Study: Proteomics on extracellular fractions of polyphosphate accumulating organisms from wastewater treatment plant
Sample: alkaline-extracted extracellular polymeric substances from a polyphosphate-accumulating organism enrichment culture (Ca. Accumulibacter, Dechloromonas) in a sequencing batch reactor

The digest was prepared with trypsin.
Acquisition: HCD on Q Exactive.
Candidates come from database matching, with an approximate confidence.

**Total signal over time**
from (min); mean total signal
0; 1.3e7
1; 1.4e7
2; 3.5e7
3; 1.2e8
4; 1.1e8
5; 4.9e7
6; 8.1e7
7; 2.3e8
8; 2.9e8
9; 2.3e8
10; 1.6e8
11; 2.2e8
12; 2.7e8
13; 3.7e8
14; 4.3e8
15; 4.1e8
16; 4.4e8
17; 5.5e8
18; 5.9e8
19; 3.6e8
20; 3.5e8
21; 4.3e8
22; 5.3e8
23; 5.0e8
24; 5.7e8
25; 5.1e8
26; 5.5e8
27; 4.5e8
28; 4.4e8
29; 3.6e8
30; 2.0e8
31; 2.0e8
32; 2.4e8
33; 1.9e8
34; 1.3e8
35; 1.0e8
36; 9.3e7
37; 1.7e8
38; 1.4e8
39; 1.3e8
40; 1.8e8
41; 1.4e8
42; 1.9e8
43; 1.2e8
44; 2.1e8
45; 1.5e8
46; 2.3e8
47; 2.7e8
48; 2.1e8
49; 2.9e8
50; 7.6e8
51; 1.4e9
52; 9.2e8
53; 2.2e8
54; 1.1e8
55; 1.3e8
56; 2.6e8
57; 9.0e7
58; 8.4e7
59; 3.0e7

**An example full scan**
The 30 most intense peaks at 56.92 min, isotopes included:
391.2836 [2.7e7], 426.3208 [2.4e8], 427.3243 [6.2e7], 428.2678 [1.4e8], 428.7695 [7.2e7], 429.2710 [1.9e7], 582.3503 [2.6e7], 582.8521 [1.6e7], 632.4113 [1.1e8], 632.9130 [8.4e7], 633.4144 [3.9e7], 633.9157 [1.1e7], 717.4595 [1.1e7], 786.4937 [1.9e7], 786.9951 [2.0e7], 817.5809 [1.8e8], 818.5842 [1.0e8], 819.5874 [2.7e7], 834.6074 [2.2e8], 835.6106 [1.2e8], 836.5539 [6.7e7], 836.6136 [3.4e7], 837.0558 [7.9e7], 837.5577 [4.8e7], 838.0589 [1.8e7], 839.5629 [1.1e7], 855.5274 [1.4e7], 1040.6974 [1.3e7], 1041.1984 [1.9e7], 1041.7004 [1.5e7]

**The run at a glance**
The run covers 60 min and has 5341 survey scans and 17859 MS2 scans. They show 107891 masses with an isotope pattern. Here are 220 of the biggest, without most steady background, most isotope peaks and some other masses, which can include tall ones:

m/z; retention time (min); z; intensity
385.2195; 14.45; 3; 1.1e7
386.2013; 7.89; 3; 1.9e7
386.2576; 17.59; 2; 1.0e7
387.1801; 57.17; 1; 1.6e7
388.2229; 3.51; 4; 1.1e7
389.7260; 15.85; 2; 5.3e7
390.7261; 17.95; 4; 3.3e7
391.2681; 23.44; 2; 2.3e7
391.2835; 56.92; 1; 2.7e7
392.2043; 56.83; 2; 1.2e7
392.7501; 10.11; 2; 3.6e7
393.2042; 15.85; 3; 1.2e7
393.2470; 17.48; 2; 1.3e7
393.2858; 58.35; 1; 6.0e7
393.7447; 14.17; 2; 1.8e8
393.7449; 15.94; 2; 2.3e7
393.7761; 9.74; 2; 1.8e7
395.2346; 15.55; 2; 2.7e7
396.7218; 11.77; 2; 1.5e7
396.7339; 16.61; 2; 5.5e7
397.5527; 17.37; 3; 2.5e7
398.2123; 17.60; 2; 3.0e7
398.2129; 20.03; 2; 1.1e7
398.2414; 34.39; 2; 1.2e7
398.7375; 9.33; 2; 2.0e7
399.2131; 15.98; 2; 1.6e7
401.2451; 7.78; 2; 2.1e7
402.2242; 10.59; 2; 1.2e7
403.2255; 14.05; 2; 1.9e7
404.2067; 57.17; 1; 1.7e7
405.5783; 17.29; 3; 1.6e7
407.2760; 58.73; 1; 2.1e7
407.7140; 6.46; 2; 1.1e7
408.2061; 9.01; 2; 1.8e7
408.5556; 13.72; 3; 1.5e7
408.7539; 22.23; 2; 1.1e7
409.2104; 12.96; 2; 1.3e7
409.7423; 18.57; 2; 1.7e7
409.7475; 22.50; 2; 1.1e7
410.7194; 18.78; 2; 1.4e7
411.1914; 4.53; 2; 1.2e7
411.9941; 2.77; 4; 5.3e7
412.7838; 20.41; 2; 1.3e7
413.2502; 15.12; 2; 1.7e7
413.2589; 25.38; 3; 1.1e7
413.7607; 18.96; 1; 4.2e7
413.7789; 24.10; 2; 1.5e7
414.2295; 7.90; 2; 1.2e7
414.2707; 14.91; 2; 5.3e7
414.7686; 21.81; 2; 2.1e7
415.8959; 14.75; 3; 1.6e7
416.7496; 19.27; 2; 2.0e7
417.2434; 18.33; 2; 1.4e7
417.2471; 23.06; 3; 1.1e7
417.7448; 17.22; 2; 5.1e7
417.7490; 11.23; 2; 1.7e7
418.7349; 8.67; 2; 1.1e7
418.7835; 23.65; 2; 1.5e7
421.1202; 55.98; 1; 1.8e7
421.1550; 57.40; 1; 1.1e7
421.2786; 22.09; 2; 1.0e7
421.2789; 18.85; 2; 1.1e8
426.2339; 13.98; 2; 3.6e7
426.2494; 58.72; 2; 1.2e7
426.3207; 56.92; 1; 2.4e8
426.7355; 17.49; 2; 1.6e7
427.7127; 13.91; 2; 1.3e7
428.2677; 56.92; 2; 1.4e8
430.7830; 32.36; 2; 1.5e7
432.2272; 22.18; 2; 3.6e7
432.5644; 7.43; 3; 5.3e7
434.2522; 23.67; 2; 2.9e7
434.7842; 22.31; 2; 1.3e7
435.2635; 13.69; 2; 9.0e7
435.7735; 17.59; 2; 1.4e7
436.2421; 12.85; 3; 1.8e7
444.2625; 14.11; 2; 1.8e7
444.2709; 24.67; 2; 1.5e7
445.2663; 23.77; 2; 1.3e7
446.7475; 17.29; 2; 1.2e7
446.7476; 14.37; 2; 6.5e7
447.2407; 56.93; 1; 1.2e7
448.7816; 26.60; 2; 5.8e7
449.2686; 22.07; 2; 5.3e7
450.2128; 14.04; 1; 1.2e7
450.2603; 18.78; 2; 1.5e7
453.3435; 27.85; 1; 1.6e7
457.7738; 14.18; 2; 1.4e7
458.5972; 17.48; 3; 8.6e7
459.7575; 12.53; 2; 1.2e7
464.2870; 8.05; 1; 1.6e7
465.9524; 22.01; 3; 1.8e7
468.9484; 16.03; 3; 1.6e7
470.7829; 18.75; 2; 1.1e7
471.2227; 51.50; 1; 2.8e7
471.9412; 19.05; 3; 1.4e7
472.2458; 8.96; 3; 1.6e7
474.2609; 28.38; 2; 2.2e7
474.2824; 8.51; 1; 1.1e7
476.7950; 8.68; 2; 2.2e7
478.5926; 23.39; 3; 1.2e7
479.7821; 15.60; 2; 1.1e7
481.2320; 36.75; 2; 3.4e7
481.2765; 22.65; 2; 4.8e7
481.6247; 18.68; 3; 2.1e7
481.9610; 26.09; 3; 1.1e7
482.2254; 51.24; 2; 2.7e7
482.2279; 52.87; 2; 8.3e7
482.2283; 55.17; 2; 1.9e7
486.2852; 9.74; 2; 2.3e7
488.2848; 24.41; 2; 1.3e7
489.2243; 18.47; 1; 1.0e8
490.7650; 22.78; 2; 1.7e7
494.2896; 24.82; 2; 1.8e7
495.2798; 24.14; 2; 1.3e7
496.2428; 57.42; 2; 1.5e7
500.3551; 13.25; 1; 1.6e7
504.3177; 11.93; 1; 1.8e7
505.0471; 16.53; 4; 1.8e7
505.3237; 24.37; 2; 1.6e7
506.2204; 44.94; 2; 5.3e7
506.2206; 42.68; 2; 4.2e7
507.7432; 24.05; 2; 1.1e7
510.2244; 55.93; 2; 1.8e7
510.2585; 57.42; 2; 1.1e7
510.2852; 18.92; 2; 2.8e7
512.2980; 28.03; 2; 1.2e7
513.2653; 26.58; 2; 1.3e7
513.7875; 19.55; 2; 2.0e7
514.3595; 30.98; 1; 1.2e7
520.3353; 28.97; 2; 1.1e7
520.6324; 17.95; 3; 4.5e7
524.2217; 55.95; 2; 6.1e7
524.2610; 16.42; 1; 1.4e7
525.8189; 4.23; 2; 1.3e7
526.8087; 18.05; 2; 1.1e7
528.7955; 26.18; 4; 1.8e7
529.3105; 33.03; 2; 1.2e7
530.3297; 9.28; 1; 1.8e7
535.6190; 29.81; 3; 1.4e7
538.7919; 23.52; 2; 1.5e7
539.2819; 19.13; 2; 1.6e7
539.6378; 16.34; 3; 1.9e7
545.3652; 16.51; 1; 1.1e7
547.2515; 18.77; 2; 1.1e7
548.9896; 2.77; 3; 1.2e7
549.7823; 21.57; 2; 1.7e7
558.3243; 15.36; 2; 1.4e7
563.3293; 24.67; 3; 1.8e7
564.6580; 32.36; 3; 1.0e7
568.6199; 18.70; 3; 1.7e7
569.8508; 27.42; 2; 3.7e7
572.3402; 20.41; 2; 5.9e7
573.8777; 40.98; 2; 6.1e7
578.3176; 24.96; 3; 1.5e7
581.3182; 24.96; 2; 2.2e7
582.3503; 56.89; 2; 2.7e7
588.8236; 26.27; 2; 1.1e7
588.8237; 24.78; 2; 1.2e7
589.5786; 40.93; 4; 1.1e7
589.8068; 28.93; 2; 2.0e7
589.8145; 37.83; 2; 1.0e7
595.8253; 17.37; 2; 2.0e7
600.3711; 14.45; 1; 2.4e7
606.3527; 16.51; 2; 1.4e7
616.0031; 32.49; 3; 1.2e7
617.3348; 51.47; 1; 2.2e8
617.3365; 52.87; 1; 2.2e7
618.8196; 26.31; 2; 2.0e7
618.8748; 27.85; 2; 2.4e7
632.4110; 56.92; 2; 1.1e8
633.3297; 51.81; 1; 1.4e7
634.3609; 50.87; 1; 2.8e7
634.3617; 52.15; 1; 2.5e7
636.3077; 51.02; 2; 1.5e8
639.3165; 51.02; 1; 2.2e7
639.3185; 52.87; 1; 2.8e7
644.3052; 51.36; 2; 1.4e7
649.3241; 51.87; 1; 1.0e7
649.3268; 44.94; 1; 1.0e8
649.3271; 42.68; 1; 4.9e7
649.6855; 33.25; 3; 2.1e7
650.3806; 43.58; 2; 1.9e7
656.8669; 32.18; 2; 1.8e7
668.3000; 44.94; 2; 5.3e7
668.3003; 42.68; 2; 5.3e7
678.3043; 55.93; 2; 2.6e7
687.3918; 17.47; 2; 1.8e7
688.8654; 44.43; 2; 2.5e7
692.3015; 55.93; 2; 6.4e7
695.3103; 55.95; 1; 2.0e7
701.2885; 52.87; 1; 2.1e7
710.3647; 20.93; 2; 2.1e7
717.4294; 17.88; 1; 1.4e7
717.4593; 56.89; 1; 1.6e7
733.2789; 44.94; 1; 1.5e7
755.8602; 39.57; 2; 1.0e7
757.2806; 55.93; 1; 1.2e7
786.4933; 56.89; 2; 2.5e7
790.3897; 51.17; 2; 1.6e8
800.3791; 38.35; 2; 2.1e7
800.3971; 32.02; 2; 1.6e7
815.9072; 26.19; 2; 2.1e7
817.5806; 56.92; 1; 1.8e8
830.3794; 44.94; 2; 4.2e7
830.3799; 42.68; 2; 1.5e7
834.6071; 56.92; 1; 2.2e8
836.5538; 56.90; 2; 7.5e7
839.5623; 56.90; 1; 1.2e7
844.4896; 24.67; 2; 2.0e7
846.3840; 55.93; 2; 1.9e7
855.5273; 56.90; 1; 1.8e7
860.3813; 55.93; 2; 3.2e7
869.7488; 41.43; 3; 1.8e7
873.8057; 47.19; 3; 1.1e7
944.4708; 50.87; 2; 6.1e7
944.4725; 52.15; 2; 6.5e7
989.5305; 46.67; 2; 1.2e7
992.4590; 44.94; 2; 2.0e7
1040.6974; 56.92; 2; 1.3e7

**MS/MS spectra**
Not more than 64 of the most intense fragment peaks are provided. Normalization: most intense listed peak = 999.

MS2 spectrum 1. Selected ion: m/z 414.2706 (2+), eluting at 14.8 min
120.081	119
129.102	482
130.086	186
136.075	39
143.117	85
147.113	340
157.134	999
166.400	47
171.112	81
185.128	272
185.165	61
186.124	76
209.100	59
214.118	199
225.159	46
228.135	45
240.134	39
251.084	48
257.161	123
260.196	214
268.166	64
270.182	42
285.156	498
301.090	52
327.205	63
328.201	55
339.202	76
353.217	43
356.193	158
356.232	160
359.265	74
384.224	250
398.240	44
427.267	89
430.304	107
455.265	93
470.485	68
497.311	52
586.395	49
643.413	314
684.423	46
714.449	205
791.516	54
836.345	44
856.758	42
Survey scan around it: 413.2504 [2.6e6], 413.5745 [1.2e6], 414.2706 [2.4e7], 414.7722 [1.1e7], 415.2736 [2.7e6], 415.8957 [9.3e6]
Fragment ions:
129.102: y1-H2O
130.086: y1-NH3
143.117: VA-CO internal
147.113: y1
157.134: a2
171.112: VA internal
185.128: b2
214.118: GGV internal
228.135: GVA internal
260.196: y2
270.182: VAV internal
285.156: AGGV internal
327.205: GVAV internal
359.265: y3
398.240: b5
430.304: y4
586.395: y6
643.413: y7
714.449: y8
Shortlist:
- LAGGVAVIK 99%

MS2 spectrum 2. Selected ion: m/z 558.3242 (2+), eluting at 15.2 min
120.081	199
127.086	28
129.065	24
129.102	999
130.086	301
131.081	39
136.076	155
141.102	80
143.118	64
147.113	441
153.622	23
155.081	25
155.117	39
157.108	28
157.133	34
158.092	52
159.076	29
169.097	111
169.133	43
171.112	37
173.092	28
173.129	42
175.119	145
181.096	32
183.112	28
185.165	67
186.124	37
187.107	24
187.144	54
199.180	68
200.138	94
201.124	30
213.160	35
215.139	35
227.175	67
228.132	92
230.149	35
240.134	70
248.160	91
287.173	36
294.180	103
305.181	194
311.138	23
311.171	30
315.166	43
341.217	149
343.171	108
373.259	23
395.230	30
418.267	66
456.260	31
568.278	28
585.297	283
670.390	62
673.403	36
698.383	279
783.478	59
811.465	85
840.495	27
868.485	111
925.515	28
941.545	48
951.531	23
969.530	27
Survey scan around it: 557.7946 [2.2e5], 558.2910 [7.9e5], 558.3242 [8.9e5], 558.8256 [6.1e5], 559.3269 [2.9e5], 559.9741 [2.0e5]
Fragment ions:
129.102: y1-H2O
130.086: y1-NH3
147.113: y1
230.149: y2-H2O
248.160: y2
287.173: y3-H2O
305.181: y3
343.171: b3
418.267: y4
456.260: b4
585.297: b5
670.390: a6
698.383: b6
811.465: b7
840.495: a8
868.485: b8
941.545: a9
951.531: b9-H2O
969.530: b9
Shortlist:
- RADIEIIGTK 99%

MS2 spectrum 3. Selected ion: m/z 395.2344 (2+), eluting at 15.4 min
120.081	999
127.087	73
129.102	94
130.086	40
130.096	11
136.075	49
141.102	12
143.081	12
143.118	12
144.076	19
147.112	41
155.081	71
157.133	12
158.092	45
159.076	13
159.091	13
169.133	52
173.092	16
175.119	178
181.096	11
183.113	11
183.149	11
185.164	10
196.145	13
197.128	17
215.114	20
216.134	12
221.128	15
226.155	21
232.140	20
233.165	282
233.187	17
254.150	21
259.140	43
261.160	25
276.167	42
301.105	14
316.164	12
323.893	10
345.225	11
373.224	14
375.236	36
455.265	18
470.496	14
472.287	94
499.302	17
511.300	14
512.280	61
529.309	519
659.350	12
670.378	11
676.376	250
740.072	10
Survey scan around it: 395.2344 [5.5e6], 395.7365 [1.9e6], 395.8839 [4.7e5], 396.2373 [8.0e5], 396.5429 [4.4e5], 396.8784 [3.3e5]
Fragment ions:
120.081: immonium F
127.087: GP-CO internal
155.081: GP internal
158.092: y1-NH3
169.133: PV-CO internal
175.119: y1
197.128: PV internal
233.165: a2
254.150: GPV internal
259.140: y2-NH3
261.160: b2
276.167: y2
375.236: y3
455.265: y4-NH3
472.287: y4
511.300: y5-H2O
512.280: y5-NH3
529.309: y5
659.350: y6-NH3
676.376: y6
Shortlist:
- IFGPVTR 99%

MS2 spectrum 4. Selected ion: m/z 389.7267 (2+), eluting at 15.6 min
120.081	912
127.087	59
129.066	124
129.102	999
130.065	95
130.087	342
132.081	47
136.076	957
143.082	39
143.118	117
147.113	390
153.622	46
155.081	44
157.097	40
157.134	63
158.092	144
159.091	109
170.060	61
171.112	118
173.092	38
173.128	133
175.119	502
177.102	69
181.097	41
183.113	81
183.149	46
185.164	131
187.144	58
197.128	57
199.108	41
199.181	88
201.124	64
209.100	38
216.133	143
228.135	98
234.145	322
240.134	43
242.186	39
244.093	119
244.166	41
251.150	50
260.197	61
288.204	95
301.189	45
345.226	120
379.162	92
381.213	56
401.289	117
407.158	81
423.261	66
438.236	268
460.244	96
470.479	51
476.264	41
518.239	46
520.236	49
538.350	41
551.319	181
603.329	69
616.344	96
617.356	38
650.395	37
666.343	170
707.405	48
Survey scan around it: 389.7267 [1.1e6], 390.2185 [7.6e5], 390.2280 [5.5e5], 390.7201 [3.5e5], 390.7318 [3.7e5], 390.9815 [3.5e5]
Fragment ions:
120.081: immonium F
129.066: b2
129.102: y1-H2O
130.087: y1-NH3
147.113: y1
216.133: y2-H2O
228.135: b3
234.145: y2
381.213: y3
438.236: y4
551.319: y5
650.395: y6
707.405: y7
Shortlist:
- AGVIGFSK 99%

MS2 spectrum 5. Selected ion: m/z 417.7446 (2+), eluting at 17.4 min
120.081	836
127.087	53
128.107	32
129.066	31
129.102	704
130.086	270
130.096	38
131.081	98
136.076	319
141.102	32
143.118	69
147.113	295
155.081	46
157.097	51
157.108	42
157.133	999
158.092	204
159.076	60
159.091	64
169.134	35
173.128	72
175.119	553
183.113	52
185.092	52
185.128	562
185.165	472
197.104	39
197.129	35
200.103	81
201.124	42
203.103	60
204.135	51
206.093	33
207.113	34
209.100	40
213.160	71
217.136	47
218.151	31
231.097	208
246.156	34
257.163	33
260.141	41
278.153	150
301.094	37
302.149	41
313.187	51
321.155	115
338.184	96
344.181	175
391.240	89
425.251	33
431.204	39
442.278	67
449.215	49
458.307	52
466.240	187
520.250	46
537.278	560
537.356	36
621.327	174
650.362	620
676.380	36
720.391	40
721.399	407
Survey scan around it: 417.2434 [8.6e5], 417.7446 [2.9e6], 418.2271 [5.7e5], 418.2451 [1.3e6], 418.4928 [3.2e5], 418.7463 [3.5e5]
Fragment ions:
136.076: immonium Y
157.108: y1-H2O
157.133: a2
158.092: y1-NH3
175.119: y1
185.128: b2
200.103: AQ internal
313.187: LAQ internal
321.155: y2-NH3
338.184: y2
449.215: y3-NH3
466.240: y3
520.250: y4-NH3
537.278: y4
650.362: y5
721.399: y6
Shortlist:
- LALAQYR 99%

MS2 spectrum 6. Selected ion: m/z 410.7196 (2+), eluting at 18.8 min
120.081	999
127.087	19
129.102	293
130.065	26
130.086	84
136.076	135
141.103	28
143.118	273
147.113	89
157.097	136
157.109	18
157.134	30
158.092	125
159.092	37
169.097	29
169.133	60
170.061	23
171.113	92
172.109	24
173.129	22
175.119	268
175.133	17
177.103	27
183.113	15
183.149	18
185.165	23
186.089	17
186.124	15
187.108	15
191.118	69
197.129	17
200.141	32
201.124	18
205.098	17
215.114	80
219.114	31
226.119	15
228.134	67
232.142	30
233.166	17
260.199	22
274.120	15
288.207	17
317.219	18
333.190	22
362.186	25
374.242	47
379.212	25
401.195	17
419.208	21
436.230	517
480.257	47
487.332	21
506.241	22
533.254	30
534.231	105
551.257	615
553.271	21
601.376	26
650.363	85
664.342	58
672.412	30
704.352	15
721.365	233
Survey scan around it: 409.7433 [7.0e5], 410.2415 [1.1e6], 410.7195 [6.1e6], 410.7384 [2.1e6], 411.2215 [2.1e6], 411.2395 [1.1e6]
Fragment ions:
120.081: immonium F
129.102: a2
143.118: GL-CO internal
157.097: b2
157.109: y1-H2O
158.092: y1-NH3
171.113: GL internal
175.119: y1
419.208: y3-NH3
436.230: y3
534.231: y4-NH3
551.257: y4
664.342: y5
721.365: y6
Shortlist:
- VGLDFNR 98%

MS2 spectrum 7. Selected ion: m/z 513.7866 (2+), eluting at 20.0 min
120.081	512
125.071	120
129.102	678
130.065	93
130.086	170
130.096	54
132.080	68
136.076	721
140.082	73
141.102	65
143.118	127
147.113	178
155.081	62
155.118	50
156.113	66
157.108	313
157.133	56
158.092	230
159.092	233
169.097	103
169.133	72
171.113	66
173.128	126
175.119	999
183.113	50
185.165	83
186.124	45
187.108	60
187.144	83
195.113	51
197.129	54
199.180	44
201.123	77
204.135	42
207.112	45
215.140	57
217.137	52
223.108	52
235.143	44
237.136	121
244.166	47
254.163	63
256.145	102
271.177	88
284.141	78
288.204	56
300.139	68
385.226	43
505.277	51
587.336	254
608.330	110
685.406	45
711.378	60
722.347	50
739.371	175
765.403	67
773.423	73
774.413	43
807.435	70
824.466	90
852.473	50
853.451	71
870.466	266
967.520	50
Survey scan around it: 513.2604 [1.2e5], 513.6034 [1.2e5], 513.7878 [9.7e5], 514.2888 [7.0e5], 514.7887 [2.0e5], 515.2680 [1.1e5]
Fragment ions:
157.108: y1-H2O
158.092: y1-NH3
159.092: immonium W
175.119: y1
237.136: b2-NH3
254.163: b2
271.177: y2-NH3
288.204: y2
300.139: PAM internal
505.277: parent-NH3++
587.336: y5
608.330: b5
711.378: a6
722.347: b6-NH3
739.371: b6
773.423: y6
853.451: y7-NH3
870.466: y7
Shortlist:
- RPWPAMIR 99%

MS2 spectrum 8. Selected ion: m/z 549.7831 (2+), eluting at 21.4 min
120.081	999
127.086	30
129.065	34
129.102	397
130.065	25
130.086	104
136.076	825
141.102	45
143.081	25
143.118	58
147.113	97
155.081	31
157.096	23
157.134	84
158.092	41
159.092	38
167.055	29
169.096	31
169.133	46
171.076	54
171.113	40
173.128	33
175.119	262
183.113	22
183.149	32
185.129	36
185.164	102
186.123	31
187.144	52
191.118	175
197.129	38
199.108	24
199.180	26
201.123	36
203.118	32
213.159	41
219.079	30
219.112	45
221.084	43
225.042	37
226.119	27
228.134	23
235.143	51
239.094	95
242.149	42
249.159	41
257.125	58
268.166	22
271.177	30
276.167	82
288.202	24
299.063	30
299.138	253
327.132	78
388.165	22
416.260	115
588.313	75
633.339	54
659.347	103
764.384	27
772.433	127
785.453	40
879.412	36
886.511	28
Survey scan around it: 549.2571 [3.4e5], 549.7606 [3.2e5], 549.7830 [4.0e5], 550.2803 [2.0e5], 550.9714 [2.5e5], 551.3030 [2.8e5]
Fragment ions:
136.076: immonium Y
158.092: y1-NH3
175.119: y1
242.149: LAG internal
271.177: y2-NH3
288.202: y2
299.138: a2
327.132: b2
416.260: y4
588.313: y6
659.347: y7
772.433: y8
Shortlist:
- YYLAGDGAIR 99%

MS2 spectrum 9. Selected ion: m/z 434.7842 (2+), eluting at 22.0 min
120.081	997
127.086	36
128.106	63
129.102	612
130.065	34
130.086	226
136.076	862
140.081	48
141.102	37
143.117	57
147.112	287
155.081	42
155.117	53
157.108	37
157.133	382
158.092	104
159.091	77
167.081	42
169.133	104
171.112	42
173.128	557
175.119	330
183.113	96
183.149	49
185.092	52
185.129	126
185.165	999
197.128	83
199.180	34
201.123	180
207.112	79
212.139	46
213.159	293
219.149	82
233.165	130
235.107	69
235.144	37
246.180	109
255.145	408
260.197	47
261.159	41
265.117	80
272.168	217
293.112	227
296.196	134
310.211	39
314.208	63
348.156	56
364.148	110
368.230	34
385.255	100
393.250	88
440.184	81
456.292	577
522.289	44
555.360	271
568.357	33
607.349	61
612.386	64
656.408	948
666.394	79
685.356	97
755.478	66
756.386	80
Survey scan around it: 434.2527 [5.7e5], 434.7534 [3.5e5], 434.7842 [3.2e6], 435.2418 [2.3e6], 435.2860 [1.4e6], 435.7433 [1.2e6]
Fragment ions:
157.108: y1-H2O
158.092: y1-NH3
175.119: y1
185.165: a2
213.159: b2
255.145: y2-NH3
272.168: y2
296.196: b3-H2O
314.208: b3
368.230: y3-NH3
385.255: y3
456.292: y4
555.360: y5
656.408: y6
755.478: y7
Shortlist:
- LVTVALPR 99%

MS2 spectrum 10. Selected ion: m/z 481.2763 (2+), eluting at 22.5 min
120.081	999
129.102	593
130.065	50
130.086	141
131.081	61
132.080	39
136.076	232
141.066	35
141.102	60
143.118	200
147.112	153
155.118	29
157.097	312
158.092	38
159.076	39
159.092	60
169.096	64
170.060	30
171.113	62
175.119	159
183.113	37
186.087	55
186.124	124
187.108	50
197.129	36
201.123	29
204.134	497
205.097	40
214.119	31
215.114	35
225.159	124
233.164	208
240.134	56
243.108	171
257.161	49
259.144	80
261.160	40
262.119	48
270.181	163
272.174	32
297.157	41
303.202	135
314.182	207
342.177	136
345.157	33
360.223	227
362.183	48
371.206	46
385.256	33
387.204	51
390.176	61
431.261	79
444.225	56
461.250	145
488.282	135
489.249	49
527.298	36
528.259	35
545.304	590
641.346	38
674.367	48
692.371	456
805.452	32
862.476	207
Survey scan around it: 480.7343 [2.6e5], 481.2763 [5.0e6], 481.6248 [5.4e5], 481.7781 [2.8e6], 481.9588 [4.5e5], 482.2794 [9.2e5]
Fragment ions:
120.081: immonium F
129.102: a2
130.086: y1-NH3
143.118: GL-CO internal
147.112: y1
157.097: b2
171.113: GL internal
186.087: GGA internal
186.124: y2-H2O
187.108: y2-NH3
204.134: y2
205.097: FG internal
214.119: GVG internal
233.164: LF-CO internal
243.108: GGAG internal
261.160: LF internal
262.119: FGG internal
270.181: b3
303.202: y3
360.223: y4
431.261: y5
488.282: y6
545.304: y7
641.346: b8-H2O
692.371: y8
805.452: y9
862.476: y10
Shortlist:
- VGLFGGAGVGK 99%

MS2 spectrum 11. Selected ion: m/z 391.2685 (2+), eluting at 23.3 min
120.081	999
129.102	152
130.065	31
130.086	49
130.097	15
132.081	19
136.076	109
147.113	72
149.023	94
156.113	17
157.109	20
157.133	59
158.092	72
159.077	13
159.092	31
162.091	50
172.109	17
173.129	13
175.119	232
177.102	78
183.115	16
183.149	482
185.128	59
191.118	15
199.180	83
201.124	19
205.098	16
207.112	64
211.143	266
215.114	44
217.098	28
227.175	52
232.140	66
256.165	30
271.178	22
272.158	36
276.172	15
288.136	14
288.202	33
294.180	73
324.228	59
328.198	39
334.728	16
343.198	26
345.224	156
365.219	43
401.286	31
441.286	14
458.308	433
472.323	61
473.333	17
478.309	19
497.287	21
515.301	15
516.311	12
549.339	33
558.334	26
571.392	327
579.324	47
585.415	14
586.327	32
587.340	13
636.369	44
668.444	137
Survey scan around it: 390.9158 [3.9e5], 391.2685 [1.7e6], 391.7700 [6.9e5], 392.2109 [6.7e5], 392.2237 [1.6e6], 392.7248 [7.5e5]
Fragment ions:
157.109: y1-H2O
158.092: y1-NH3
175.119: y1
183.149: a2
199.180: LI-CO internal
211.143: b2
215.114: y2-NH3
227.175: LI internal
232.140: y2
324.228: b3
328.198: y3-NH3
334.728: y6++
345.224: y3
441.286: y4-NH3
458.308: y4
571.392: y5
668.444: y6
Shortlist:
- IPLIIGR 99%

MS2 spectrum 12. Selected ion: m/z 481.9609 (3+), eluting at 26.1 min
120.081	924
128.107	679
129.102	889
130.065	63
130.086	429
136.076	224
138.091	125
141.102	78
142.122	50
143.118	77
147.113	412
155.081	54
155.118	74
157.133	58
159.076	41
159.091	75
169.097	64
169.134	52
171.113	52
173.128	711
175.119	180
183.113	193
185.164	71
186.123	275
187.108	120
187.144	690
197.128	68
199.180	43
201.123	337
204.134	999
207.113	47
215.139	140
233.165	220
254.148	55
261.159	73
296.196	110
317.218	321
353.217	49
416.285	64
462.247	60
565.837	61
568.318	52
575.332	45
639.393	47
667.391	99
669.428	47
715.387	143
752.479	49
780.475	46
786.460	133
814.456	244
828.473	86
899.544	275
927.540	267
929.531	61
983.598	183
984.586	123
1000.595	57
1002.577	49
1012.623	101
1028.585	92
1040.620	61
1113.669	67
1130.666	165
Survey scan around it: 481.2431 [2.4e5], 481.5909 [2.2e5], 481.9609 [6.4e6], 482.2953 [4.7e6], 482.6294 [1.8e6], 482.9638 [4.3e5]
Fragment ions:
120.081: immonium F
129.102: y1-H2O
130.086: y1-NH3
143.118: IG-CO internal
147.113: y1
155.081: PG internal
159.076: SA internal
171.113: IG internal
173.128: a2
183.113: b2-H2O
186.123: y2-H2O
187.108: y2-NH3
187.144: TL-CO internal
197.128: TL-H2O internal
201.123: b2
204.134: y2
215.139: TL internal
233.165: LF-CO internal
254.148: PGV internal
261.159: LF internal
296.196: b3-H2O
317.218: y3
353.217: PGVV internal
416.285: y4
462.247: FSAR internal
565.837: y11++
669.428: y7
983.598: y10
1000.595: a10
1028.585: b10
1130.666: y11
Shortlist:
- VTLFSARPGVVIGK 99%

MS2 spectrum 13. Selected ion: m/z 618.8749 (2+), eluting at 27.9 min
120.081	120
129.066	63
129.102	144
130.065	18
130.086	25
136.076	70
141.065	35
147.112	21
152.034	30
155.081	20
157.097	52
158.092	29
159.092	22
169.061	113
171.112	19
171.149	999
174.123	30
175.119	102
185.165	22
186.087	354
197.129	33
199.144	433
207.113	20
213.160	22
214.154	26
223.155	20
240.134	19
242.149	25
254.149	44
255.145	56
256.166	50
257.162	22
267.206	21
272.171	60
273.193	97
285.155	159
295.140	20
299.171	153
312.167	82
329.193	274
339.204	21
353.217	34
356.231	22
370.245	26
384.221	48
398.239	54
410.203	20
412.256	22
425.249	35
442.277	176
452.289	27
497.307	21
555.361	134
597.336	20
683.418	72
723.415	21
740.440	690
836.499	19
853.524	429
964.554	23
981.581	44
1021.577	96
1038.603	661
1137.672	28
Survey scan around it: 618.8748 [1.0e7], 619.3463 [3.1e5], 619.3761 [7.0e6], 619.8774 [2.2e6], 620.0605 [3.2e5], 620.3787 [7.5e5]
Fragment ions:
129.102: VG-CO internal
155.081: GP internal
157.097: VG internal
158.092: y1-NH3
171.112: LG internal
171.149: a2
175.119: y1
186.087: GQ internal
199.144: b2
214.154: QL-CO internal
242.149: QL internal
255.145: y2-NH3
256.166: b3
272.171: y2
285.155: VGQ internal
299.171: GQL internal
312.167: y3-NH3
329.193: y3
356.231: a4
384.221: b4
398.239: VGQL internal
412.256: LGQI internal
425.249: y4-NH3
442.277: y4
497.307: b5
555.361: y5
683.418: y6
723.415: y7-NH3
740.440: y7
836.499: y8-NH3
853.524: y8
964.554: y9-NH3
981.581: y9
1021.577: y10-NH3
1038.603: y10
1137.672: y11
Shortlist:
- VVGQLGQILGPR 99%

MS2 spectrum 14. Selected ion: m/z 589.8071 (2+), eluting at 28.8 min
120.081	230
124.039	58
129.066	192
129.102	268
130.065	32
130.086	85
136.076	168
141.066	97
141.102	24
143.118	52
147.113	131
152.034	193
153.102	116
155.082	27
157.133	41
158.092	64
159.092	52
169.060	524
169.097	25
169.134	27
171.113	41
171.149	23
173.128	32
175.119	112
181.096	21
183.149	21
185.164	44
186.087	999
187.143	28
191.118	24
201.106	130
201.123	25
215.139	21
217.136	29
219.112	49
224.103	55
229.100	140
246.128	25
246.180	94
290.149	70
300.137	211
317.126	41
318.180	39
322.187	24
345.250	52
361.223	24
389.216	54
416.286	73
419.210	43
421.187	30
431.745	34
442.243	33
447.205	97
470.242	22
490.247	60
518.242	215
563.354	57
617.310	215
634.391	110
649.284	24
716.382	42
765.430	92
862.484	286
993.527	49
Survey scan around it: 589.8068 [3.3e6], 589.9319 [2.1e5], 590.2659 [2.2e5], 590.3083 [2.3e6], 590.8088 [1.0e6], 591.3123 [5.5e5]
Fragment ions:
120.081: immonium F
129.102: y1-H2O
130.086: y1-NH3
143.118: AV-CO internal
147.113: y1
158.092: a2
169.060: b2-NH3
171.113: AV internal
186.087: b2
191.118: AF-CO internal
201.106: MP-CO internal
219.112: AF internal
229.100: MP internal
246.180: y2
290.149: AFA internal
300.137: PMA internal
317.126: b3
318.180: FAV internal
345.250: y3
389.216: AFAV internal
416.286: y4
421.187: MAFA internal
431.745: y8++
447.205: PMAF internal
518.242: PMAFA internal
563.354: y5
617.310: PMAFAV internal
634.391: y6
765.430: y7
862.484: y8
993.527: y9
Shortlist:
- GQMPMAFAVVK 99%

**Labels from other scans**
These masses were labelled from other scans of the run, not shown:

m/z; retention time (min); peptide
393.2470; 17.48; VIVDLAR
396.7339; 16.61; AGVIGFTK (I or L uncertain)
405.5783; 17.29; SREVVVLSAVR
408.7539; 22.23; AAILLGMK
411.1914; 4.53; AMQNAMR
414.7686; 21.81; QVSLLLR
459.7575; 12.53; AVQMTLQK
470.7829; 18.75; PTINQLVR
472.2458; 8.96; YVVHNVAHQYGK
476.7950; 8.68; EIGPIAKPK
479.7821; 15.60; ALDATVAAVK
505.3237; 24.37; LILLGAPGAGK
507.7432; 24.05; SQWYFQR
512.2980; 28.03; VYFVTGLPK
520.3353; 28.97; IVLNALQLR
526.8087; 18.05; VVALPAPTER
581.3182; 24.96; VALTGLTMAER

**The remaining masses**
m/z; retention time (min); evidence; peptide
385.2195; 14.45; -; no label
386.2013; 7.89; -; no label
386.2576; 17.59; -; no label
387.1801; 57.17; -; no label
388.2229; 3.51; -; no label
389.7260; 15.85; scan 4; AGVIGFSK
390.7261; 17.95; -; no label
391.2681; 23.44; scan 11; IPLIIGR
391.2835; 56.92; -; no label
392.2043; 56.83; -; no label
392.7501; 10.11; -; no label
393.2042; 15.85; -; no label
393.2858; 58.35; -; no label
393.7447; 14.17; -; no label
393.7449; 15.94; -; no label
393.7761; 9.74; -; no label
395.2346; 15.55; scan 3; IFGPVTR
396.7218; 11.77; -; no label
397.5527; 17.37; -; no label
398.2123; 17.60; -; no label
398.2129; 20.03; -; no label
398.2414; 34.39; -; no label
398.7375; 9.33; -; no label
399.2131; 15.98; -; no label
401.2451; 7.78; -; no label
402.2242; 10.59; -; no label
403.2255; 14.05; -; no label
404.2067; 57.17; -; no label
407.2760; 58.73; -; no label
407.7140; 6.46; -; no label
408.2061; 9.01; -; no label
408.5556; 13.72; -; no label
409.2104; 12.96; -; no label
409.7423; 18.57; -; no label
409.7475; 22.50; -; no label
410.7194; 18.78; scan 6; VGLDFNR
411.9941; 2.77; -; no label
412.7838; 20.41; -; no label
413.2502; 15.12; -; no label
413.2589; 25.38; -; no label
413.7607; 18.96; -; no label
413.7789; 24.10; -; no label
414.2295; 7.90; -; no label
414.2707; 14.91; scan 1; LAGGVAVIK
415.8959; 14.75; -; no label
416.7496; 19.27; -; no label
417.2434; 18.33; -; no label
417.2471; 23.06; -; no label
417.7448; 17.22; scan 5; LALAQYR
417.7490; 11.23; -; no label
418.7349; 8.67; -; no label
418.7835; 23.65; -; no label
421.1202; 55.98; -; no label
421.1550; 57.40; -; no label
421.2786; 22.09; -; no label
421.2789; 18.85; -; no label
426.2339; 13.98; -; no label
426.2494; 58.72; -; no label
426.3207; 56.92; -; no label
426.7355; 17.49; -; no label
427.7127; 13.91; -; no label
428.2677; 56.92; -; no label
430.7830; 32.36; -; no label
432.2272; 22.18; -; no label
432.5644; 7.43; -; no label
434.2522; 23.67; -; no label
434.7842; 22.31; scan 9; LVTVALPR
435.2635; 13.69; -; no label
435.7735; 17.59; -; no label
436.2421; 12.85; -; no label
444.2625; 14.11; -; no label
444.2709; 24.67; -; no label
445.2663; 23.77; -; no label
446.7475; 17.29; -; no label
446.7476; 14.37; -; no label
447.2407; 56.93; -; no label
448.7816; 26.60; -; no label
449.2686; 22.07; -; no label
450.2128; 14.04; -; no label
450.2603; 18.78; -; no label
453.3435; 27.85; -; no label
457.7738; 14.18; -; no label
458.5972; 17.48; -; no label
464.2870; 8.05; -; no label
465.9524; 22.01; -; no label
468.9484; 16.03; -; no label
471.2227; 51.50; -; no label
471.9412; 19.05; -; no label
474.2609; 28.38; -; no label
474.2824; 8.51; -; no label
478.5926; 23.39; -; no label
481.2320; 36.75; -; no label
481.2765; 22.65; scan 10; VGLFGGAGVGK
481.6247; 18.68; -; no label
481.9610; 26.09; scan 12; VTLFSARPGVVIGK
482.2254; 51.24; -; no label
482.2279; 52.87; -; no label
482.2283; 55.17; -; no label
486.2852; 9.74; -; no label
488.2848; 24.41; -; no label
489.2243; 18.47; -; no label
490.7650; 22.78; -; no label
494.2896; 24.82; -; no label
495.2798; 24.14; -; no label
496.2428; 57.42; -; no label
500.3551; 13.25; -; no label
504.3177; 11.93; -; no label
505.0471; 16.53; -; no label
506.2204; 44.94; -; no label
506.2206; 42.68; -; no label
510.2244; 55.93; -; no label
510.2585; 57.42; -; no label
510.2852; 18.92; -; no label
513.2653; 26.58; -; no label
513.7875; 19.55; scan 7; RPWPAMIR
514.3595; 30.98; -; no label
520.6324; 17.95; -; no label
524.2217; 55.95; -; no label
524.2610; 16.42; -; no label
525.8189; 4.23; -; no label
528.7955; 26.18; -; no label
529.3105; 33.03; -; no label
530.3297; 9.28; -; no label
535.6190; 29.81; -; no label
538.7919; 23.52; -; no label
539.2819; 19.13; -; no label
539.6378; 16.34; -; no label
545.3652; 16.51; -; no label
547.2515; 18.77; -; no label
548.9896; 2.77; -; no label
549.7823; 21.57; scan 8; YYLAGDGAIR
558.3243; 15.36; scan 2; RADIEIIGTK
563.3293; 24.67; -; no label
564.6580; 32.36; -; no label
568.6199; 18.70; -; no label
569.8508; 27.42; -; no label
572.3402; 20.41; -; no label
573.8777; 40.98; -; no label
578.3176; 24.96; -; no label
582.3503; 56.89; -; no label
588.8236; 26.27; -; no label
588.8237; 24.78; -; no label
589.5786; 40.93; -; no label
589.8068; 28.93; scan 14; GQMPMAFAVVK
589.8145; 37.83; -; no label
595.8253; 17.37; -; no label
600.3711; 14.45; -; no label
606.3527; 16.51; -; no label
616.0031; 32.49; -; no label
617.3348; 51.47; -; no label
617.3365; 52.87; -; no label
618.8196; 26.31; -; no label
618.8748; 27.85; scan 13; VVGQLGQILGPR
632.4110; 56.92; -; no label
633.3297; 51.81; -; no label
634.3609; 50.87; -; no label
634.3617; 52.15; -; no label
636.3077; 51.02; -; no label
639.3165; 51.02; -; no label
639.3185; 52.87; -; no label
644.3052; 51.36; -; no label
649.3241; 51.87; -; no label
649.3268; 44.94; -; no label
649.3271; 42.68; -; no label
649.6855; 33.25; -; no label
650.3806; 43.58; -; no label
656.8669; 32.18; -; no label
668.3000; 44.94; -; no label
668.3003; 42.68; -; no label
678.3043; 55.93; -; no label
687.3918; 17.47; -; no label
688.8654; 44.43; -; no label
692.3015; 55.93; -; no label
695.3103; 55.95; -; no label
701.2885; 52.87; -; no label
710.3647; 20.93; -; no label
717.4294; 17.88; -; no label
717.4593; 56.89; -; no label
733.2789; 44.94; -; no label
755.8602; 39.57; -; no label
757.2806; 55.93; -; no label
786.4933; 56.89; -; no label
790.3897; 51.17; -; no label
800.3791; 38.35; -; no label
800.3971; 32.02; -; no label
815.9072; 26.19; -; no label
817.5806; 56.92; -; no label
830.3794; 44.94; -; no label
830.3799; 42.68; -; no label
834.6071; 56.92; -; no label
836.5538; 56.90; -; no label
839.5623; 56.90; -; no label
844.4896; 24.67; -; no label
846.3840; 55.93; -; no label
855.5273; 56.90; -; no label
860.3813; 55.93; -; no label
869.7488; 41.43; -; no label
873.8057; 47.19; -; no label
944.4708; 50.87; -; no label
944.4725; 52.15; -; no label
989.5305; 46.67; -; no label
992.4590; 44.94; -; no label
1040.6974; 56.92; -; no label